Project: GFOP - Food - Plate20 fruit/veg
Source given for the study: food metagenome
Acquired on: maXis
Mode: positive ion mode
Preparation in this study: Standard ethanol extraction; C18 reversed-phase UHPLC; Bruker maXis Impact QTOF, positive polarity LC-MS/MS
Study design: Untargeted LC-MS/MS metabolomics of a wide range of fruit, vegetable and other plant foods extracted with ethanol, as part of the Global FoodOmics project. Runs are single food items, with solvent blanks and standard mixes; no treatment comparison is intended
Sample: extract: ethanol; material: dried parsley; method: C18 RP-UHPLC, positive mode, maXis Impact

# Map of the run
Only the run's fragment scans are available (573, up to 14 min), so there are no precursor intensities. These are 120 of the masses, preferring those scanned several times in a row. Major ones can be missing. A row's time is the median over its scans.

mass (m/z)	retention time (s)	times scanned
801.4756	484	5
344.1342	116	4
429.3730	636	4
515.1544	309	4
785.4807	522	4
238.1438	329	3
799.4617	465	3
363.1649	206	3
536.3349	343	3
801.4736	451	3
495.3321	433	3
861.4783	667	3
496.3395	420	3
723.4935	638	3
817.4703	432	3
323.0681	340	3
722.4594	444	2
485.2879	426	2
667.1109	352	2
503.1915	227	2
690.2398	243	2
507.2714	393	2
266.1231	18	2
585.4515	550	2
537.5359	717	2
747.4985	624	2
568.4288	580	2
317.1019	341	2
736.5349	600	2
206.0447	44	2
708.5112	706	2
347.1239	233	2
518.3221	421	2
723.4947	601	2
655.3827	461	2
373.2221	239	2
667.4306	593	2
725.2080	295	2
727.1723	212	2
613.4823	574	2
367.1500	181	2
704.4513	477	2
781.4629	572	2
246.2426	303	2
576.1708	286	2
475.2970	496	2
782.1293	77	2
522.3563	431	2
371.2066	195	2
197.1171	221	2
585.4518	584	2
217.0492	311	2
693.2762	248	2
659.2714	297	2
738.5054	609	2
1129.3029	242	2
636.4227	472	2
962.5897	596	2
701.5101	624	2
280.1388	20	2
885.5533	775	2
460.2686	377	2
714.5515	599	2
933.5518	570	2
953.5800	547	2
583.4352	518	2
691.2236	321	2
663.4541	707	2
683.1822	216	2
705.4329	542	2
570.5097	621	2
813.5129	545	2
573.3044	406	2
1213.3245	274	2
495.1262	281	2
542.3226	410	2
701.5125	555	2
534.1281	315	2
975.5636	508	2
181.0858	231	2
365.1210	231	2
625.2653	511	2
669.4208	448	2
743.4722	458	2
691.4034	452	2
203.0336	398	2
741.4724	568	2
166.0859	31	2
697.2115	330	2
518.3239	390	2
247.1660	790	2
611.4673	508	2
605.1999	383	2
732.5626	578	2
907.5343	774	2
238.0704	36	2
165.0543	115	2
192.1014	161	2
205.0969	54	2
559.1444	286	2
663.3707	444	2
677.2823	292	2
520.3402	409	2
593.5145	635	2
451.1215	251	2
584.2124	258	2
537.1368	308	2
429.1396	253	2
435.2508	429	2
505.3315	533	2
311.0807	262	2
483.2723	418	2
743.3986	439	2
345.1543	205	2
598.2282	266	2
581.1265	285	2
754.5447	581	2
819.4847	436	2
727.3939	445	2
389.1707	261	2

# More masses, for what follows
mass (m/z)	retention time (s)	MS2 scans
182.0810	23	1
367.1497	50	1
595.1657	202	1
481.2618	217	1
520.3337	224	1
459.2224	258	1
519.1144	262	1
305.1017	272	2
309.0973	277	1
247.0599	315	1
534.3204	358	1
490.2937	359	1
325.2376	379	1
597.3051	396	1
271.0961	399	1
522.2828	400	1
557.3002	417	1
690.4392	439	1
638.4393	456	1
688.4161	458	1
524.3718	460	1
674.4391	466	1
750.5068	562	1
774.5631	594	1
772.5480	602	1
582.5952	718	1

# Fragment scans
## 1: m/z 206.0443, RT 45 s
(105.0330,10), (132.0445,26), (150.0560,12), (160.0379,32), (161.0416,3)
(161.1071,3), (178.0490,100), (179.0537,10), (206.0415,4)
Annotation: [M+H]+ of xanthurenic acid (C10H7NO4); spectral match. O=C(O)c1cc(O)c2cccc(O)c2n1. (Organoheterocyclic compounds > Quinolines and derivatives).
Peak formulas, by exact mass: 178.0490 = C9H8NO3+ (CO lost); 132.0445 = C8H6NO+ (C2H2O3 lost)

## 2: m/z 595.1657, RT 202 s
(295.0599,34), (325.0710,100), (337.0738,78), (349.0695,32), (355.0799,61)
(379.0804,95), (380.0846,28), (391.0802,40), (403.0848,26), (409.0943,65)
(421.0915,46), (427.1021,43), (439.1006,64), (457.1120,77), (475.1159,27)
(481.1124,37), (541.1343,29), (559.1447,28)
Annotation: Level 2: Vicenin 2 | C27H30O15 | [M+H]+ | c1(=O)cc(-c2ccc(O)cc2)oc2c(C3OC(CO)C(O)C(O)C3O)c(O)c(C3OC(CO)C(O)C(O)C3O)c(O)c12 The spectrum does not separate it from 5,7-dihydroxy-3-(4-hydroxyphenyl)-6,8-bis[3,4,5-trihydroxy-6-(hydroxymethyl)oxan-2-yl]chromen-4-one (O=c1c(-c2ccc(O)cc2)coc2c(C3OC(CO)C(O)C(O)C3O)c(O)c(C3OC(CO)C(O)C(O)C3O)c(O)c12). Belongs to Flavonoids.
Peak formulas, by exact mass: 559.1447 = C27H27O13+ (2 H2O lost); 541.1343 = C27H25O12+ (3 H2O lost); 481.1124 = C25H21O10+; 457.1120 = C23H21O10+; 427.1021 = C22H19O9+; 403.0848 = C16H19O12+; 355.0799 = C19H15O7+; 325.0710 = C18H13O6+; 295.0599 = C17H11O5+

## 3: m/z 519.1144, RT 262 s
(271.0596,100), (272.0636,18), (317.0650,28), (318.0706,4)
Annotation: Likely O=C(O)CC(=O)OCC1OC(Oc2cc(O)c3c(=O)cc(-c4ccc(O)cc4)oc3c2)C(O)C(O)C1O or a close isomer (C24H22O13, [M+H]+).
Peak formulas, by exact mass: 317.0650 = C16H13O7+; 271.0596 = C15H11O5+

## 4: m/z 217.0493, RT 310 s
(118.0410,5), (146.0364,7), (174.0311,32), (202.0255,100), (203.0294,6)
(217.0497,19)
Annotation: Bergapten, C12H8O4, [M+H]+, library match (level 2). SMILES COc1c2ccoc2cc2oc(=O)ccc12 The spectrum does not separate it from Isobergaptene (COc1cc2occc2c2oc(=O)ccc12).
Peak formulas, by exact mass: 217.0497 = C12H9O4+ (precursor); 202.0255 = C11H6O4+•; 174.0311 = C10H6O3+•

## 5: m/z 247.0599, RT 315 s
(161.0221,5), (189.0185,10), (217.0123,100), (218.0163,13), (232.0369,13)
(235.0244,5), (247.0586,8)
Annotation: Putatively Isopimpinellin (C13H10O5, [M+H]+): c12ccc(=O)oc1c(OC)c1occc1c2OC.
Peak formulas, by exact mass: 247.0586 = C13H11O5+ (precursor); 232.0369 = C12H8O5+•; 161.0221 = C9H5O3+ (C4H6O2 lost)

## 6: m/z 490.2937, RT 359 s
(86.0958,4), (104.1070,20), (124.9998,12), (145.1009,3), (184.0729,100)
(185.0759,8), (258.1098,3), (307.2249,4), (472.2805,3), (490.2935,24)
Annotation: [M+H]+ of LPC 16:3, C24H44NO7P (rule-based lipid annotation).
Peak formulas, by exact mass: 490.2935 = C24H45NO7P+ (precursor); 307.2249 = C19H31O3+; 184.0729 = C5H15NO4P+; 124.9998 = C2H6O4P+; 104.1070 = C5H14NO+

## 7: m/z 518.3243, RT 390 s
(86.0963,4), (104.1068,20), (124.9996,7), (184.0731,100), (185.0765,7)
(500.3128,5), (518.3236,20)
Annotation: Level 3: LPC 18:3 | C26H48NO7P | [M+H]+.
Peak formulas, by exact mass: 518.3236 = C26H49NO7P+ (precursor); 500.3128 = C26H47NO6P+ (H2O lost); 184.0731 = C5H15NO4P+; 124.9996 = C2H6O4P+; 104.1068 = C5H14NO+; 86.0963 = C5H12N+

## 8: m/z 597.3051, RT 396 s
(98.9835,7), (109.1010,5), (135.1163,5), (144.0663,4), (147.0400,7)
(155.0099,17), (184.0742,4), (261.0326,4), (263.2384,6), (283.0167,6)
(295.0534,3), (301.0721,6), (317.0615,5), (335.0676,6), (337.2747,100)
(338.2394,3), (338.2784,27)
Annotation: Tentatively the lipid LPI 18:2 (C27H49O12P, [M+H]+).
Peak formulas, by exact mass: 337.2747 = C21H37O3+; 317.0615 = C9H18O10P+; 155.0099 = C3H8O5P+; 135.1163 = C10H15+; 109.1010 = C8H13+; 98.9835 = H4O4P+

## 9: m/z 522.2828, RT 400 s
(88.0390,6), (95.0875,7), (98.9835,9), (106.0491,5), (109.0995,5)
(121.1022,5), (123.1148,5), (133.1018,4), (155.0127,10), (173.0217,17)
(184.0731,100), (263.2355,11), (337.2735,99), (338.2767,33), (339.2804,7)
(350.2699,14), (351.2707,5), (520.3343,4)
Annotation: Probably LPS 18:2, C24H44NO9P, as [M+H]+.
Peak formulas, by exact mass: 350.2699 = C21H36NO3+; 337.2735 = C21H37O3+; 263.2355 = C18H31O+; 184.0731 = C5H15NO4P+; 106.0491 = C3H8NO3+; 98.9835 = H4O4P+; 88.0390 = C3H6NO2+

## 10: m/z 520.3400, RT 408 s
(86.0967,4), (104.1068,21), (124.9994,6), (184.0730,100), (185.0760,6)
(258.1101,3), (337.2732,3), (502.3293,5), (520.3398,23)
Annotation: Lipid: LPC 18:2 (C26H50NO7P, [M+H]+).
Peak formulas, by exact mass: 520.3398 = C26H51NO7P+ (precursor); 502.3293 = C26H49NO6P+ (H2O lost); 184.0730 = C5H15NO4P+; 124.9994 = C2H6O4P+; 104.1068 = C5H14NO+

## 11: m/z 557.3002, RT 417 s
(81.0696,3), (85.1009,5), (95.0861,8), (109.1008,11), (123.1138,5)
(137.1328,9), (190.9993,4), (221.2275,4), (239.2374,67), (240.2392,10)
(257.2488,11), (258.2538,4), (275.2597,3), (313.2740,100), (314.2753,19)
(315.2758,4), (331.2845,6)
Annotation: Tentatively the lipid SQMG 16:0 (C25H48O11S, [M+H]+).
Peak formulas, by exact mass: 331.2845 = C19H39O4+; 313.2740 = C19H37O3+; 239.2374 = C16H31O+; 137.1328 = C10H17+; 109.1008 = C8H13+; 95.0861 = C7H11+; 85.1009 = C6H13+

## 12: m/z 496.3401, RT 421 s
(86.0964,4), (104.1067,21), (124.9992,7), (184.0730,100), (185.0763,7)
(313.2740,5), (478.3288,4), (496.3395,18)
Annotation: Level 3: LPC 16:0 | C24H50NO7P | [M+H]+.
Peak formulas, by exact mass: 496.3395 = C24H51NO7P+ (precursor); 478.3288 = C24H49NO6P+ (H2O lost); 313.2740 = C19H37O3+; 184.0730 = C5H15NO4P+; 124.9992 = C2H6O4P+; 104.1067 = C5H14NO+

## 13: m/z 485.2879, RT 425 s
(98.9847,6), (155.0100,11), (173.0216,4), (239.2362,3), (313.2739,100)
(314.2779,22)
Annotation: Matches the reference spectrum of LPG 16:0: C22H45O9P, ion [M+H]+.
Peak formulas, by exact mass: 313.2739 = C19H37O3+; 239.2362 = C16H31O+; 173.0216 = C3H10O6P+; 155.0100 = C3H8O5P+

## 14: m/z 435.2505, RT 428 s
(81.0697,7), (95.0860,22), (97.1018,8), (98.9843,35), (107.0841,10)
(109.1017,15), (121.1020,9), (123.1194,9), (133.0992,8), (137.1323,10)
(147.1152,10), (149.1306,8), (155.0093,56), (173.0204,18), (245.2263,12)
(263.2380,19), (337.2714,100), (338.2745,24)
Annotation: Tentatively the lipid LPA 18:2 (C21H39O7P, [M+H]+).
Peak formulas, by exact mass: 337.2714 = C21H37O3+ (H3PO4 lost); 245.2263 = C18H29+; 173.0204 = C3H10O6P+; 155.0093 = C3H8O5P+; 137.1323 = C10H17+; 109.1017 = C8H13+; 98.9843 = H4O4P+; 97.1018 = C7H13+; 95.0860 = C7H11+; 81.0697 = C6H9+

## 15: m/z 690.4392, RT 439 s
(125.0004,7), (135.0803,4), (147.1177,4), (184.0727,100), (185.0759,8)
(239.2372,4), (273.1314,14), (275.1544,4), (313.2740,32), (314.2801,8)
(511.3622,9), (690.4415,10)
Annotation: Tentatively the lipid PS 29:2 (C35H64NO10P, [M+H]+).
Peak formulas, by exact mass: 511.3622 = C29H51O7+; 313.2740 = C19H37O3+; 273.1314 = C13H21O6+; 184.0727 = C5H15NO4P+; 135.0803 = C9H11O+; 125.0004 = C2H6O4P+

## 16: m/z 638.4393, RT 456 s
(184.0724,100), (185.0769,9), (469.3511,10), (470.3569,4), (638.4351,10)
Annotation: Tentatively the lipid PC O-24:1;O2 (C32H64NO9P, [M+H]+).
Peak formulas, by exact mass: 638.4351 = C32H65NO9P+ (precursor); 469.3511 = C27H49O6+; 184.0724 = C5H15NO4P+

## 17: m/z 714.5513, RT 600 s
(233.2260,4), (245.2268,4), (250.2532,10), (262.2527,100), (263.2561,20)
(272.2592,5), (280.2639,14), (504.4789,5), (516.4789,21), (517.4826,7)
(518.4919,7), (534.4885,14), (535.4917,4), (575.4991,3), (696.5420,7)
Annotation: Tentatively the lipid HexCer 34:2;O3 (C40H75NO9, [M+H]+).
Peak formulas, by exact mass: 696.5420 = C40H74NO8+ (H2O lost); 534.4885 = C34H64NO3+; 518.4919 = C34H64NO2+; 516.4789 = C34H62NO2+; 504.4789 = C33H62NO2+; 280.2639 = C18H34NO+; 272.2592 = C16H34NO2+; 262.2527 = C18H32N+; 250.2532 = C17H32N+; 245.2268 = C18H29+

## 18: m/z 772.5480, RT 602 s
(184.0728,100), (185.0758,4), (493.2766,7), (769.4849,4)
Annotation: Probably PC 34:3;O, C42H78NO9P, as [M+H]+.
Peak formulas, by exact mass: 184.0728 = C5H15NO4P+

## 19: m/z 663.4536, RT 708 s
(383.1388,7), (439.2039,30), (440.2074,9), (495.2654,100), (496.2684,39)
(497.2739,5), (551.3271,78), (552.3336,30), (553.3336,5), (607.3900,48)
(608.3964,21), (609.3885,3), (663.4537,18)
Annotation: C42H63O4P, seen as [M+H]+. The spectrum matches Tris(2,4-di-tert-butylphenyl)phosphate, P(=O)(Oc1ccc(C(C)(C)C)cc1C(C)(C)C)(Oc1ccc(C(C)(C)C)cc1C(C)(C)C)Oc1ccc(C(C)(C)C)cc1C(C)(C)C (MSI level 2).
Peak formulas, by exact mass: 663.4537 = C42H64O4P+ (precursor); 608.3964 = C38H57O4P+•; 607.3900 = C38H56O4P+ (C4H8 lost); 552.3336 = C34H49O4P+•; 551.3271 = C34H48O4P+; 495.2654 = C30H40O4P+; 439.2039 = C26H32O4P+; 383.1388 = C22H24O4P+

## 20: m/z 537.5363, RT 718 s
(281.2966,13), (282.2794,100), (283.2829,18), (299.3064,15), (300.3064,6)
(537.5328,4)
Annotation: Tentatively N-[2-(hexadecanoylamino)ethyl]hexadecanamide, CCCCCCCCCCCCCCCC(=O)NCCNC(=O)CCCCCCCCCCCCCCC or a related isomer (C34H68N2O2, [M+H]+).
Peak formulas, by exact mass: 537.5328 = C34H69N2O2+ (precursor); 299.3064 = C18H39N2O+; 282.2794 = C18H36NO+

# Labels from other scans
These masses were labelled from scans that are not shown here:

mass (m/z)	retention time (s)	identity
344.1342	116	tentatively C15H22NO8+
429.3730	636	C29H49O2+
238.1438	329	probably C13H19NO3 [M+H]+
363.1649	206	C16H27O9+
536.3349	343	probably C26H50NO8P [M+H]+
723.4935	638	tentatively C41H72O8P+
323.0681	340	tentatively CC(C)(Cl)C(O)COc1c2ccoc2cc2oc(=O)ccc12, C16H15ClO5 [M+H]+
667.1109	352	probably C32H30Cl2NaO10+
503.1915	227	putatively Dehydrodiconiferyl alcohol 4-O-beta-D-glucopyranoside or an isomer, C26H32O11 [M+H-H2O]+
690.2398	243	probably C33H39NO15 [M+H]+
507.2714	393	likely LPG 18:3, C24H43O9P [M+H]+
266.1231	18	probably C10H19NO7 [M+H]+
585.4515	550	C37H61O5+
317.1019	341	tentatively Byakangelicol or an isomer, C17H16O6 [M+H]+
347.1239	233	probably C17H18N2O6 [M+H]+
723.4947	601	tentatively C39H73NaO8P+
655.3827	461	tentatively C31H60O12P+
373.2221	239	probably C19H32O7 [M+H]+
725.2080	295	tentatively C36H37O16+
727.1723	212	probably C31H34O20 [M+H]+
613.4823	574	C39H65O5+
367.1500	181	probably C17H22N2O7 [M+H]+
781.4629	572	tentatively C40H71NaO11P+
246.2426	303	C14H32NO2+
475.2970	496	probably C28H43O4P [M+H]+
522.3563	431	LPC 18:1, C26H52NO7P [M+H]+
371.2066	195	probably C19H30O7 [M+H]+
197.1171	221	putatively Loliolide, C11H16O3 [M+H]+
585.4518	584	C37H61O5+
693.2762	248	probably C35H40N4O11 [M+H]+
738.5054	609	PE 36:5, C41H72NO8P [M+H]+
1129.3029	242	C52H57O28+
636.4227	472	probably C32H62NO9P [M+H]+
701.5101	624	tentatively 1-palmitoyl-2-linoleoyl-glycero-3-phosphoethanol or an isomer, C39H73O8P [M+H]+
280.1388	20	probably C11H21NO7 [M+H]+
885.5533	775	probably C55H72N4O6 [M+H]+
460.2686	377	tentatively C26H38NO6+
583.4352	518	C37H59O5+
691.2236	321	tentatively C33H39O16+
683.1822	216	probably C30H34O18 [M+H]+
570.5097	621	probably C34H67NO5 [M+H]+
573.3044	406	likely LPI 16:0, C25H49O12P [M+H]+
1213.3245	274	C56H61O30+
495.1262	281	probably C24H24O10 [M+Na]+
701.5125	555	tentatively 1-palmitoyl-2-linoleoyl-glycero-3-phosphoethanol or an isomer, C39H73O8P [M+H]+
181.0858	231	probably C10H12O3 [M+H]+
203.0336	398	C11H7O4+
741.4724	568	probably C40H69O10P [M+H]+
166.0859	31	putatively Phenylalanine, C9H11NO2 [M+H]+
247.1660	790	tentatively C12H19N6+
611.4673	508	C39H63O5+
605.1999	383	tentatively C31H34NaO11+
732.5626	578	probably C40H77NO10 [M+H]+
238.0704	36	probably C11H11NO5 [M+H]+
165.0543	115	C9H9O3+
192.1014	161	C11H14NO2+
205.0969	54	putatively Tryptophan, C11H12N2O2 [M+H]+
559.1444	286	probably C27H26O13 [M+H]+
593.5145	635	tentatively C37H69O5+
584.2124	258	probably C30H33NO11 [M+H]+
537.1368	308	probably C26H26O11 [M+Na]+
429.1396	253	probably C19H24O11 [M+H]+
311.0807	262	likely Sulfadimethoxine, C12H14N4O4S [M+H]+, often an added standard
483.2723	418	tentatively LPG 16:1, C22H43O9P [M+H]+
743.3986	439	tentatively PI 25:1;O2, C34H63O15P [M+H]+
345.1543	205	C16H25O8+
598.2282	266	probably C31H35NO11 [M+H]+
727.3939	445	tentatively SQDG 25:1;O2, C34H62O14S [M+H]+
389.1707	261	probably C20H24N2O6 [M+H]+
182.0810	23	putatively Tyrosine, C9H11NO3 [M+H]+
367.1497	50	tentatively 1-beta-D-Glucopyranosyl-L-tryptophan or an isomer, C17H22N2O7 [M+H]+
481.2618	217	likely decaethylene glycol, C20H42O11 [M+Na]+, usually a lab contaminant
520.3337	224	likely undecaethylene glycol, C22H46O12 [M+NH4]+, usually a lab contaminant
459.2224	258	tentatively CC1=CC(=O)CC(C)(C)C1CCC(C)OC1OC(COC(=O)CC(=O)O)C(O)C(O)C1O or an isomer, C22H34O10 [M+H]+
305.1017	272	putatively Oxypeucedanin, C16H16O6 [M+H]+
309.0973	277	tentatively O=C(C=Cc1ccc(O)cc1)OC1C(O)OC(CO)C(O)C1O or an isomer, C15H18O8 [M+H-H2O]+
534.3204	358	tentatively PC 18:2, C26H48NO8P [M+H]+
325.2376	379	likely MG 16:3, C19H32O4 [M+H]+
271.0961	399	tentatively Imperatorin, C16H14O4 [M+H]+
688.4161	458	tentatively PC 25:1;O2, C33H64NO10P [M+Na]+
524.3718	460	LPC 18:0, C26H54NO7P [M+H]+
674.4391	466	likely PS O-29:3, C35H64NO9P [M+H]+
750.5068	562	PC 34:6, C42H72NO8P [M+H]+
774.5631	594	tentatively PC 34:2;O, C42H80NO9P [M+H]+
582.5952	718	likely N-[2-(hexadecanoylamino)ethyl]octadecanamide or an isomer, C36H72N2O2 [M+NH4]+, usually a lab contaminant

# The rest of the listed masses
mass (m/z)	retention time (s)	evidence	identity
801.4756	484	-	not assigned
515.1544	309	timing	probably [M+H]+ of the molecule that gives 537.1368 (C26H26O11)
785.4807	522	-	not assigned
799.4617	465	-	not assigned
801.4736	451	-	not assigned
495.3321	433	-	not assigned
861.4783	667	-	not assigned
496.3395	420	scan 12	LPC 16:0, C24H50NO7P [M+H]+
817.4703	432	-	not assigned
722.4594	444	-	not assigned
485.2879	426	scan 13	putatively LPG 16:0, C22H45O9P [M+H]+
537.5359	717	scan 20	tentatively N-[2-(hexadecanoylamino)ethyl]hexadecanamide or an isomer, C34H68N2O2 [M+H]+, usually a lab contaminant
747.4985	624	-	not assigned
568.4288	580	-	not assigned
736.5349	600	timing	probably [M+Na]+ of the molecule that gives 714.5515 (tentatively HexCer 34:2;O3)
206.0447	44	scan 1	putatively xanthurenic acid, C10H7NO4 [M+H]+
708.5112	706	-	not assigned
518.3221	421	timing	probably [M+Na]+ of the molecule that gives 496.3395 (LPC 16:0)
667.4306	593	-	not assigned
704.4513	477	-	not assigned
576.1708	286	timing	probably [M+NH4]+ of the molecule that gives 559.1444 (C27H26O13)
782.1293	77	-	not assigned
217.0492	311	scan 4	putatively Bergapten or an isomer, C12H8O4 [M+H]+
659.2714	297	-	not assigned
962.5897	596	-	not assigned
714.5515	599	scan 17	tentatively HexCer 34:2;O3, C40H75NO9 [M+H]+
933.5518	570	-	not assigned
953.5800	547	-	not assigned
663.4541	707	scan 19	putatively Tris(2,4-di-tert-butylphenyl)phosphate, C42H63O4P [M+H]+, usually a lab contaminant
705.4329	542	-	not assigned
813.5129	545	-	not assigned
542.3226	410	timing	probably [M+Na]+ of the molecule that gives 520.3402 (LPC 18:2)
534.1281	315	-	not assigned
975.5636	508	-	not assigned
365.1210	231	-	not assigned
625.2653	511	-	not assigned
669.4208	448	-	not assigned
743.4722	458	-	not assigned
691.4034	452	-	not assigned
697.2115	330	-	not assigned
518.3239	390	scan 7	LPC 18:3, C26H48NO7P [M+H]+
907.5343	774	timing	probably [M+Na]+ of the molecule that gives 885.5533 (C55H72N4O6)
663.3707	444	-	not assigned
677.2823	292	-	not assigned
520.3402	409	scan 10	LPC 18:2, C26H50NO7P [M+H]+
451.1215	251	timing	probably [M+Na]+ of the molecule that gives 429.1396 (C19H24O11)
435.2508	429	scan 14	tentatively LPA 18:2, C21H39O7P [M+H]+
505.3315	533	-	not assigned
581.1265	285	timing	probably [M+Na]+ of the molecule that gives 559.1444 (C27H26O13)
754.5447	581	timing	probably [M+Na]+ of the molecule that gives 732.5626 (C40H77NO10)
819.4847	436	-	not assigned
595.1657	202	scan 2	putatively Vicenin 2 or an isomer, C27H30O15 [M+H]+
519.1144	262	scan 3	likely O=C(O)CC(=O)OCC1OC(Oc2cc(O)c3c(=O)cc(-c4ccc(O)cc4)oc3c2)C(O)C(O)C1O or an isomer, C24H22O13 [M+H]+
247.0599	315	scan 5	putatively Isopimpinellin, C13H10O5 [M+H]+
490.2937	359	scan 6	LPC 16:3, C24H44NO7P [M+H]+
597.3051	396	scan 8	tentatively LPI 18:2, C27H49O12P [M+H]+
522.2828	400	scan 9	likely LPS 18:2, C24H44NO9P [M+H]+
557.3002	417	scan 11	tentatively SQMG 16:0, C25H48O11S [M+H]+
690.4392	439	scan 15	tentatively PS 29:2, C35H64NO10P [M+H]+
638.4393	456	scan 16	tentatively PC O-24:1;O2, C32H64NO9P [M+H]+
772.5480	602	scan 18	likely PC 34:3;O, C42H78NO9P [M+H]+

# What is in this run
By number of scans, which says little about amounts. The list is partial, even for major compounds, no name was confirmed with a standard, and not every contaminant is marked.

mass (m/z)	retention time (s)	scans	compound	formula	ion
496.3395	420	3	LPC 16:0	C24H50NO7P	[M+H]+
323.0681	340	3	tentatively CC(C)(Cl)C(O)COc1c2ccoc2cc2oc(=O)ccc12	C16H15ClO5	[M+H]+
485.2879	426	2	putatively LPG 16:0	C22H45O9P	[M+H]+
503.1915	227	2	putatively Dehydrodiconiferyl alcohol 4-O-beta-D-glucopyranoside or an isomer	C26H32O11	[M+H-H2O]+
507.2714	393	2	likely LPG 18:3	C24H43O9P	[M+H]+
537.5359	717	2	tentatively N-[2-(hexadecanoylamino)ethyl]hexadecanamide or an isomer, usually a lab contaminant	C34H68N2O2	[M+H]+
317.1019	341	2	tentatively Byakangelicol or an isomer	C17H16O6	[M+H]+
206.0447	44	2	putatively xanthurenic acid	C10H7NO4	[M+H]+
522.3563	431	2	LPC 18:1	C26H52NO7P	[M+H]+
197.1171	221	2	putatively Loliolide	C11H16O3	[M+H]+
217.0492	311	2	putatively Bergapten or an isomer	C12H8O4	[M+H]+
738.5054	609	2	PE 36:5	C41H72NO8P	[M+H]+
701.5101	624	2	tentatively 1-palmitoyl-2-linoleoyl-glycero-3-phosphoethanol or an isomer	C39H73O8P	[M+H]+
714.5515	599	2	tentatively HexCer 34:2;O3	C40H75NO9	[M+H]+
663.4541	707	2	putatively Tris(2,4-di-tert-butylphenyl)phosphate, usually a lab contaminant	C42H63O4P	[M+H]+
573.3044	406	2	likely LPI 16:0	C25H49O12P	[M+H]+
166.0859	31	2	putatively Phenylalanine	C9H11NO2	[M+H]+
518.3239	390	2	LPC 18:3	C26H48NO7P	[M+H]+
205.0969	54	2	putatively Tryptophan	C11H12N2O2	[M+H]+
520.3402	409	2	LPC 18:2	C26H50NO7P	[M+H]+
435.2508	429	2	tentatively LPA 18:2	C21H39O7P	[M+H]+
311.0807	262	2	likely Sulfadimethoxine, often an added standard	C12H14N4O4S	[M+H]+
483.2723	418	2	tentatively LPG 16:1	C22H43O9P	[M+H]+
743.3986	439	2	tentatively PI 25:1;O2	C34H63O15P	[M+H]+
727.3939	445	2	tentatively SQDG 25:1;O2	C34H62O14S	[M+H]+
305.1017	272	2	putatively Oxypeucedanin	C16H16O6	[M+H]+
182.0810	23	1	putatively Tyrosine	C9H11NO3	[M+H]+
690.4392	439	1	tentatively PS 29:2	C35H64NO10P	[M+H]+
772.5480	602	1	likely PC 34:3;O	C42H78NO9P	[M+H]+
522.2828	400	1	likely LPS 18:2	C24H44NO9P	[M+H]+
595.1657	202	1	putatively Vicenin 2 or an isomer	C27H30O15	[M+H]+
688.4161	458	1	tentatively PC 25:1;O2	C33H64NO10P	[M+Na]+
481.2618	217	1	likely decaethylene glycol, usually a lab contaminant	C20H42O11	[M+Na]+
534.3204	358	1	tentatively PC 18:2	C26H48NO8P	[M+H]+
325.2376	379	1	likely MG 16:3	C19H32O4	[M+H]+
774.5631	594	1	tentatively PC 34:2;O	C42H80NO9P	[M+H]+
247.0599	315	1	putatively Isopimpinellin	C13H10O5	[M+H]+
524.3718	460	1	LPC 18:0	C26H54NO7P	[M+H]+
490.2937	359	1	LPC 16:3	C24H44NO7P	[M+H]+
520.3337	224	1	likely undecaethylene glycol, usually a lab contaminant	C22H46O12	[M+NH4]+
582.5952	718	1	likely N-[2-(hexadecanoylamino)ethyl]octadecanamide or an isomer, usually a lab contaminant	C36H72N2O2	[M+NH4]+
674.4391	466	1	likely PS O-29:3	C35H64NO9P	[M+H]+
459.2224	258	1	tentatively CC1=CC(=O)CC(C)(C)C1CCC(C)OC1OC(COC(=O)CC(=O)O)C(O)C(O)C1O or an isomer	C22H34O10	[M+H]+
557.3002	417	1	tentatively SQMG 16:0	C25H48O11S	[M+H]+
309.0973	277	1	tentatively O=C(C=Cc1ccc(O)cc1)OC1C(O)OC(CO)C(O)C1O or an isomer	C15H18O8	[M+H-H2O]+
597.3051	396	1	tentatively LPI 18:2	C27H49O12P	[M+H]+
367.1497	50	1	tentatively 1-beta-D-Glucopyranosyl-L-tryptophan or an isomer	C17H22N2O7	[M+H]+
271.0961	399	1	tentatively Imperatorin	C16H14O4	[M+H]+
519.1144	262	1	likely O=C(O)CC(=O)OCC1OC(Oc2cc(O)c3c(=O)cc(-c4ccc(O)cc4)oc3c2)C(O)C(O)C1O or an isomer	C24H22O13	[M+H]+
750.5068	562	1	PC 34:6	C42H72NO8P	[M+H]+
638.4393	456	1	tentatively PC O-24:1;O2	C32H64NO9P	[M+H]+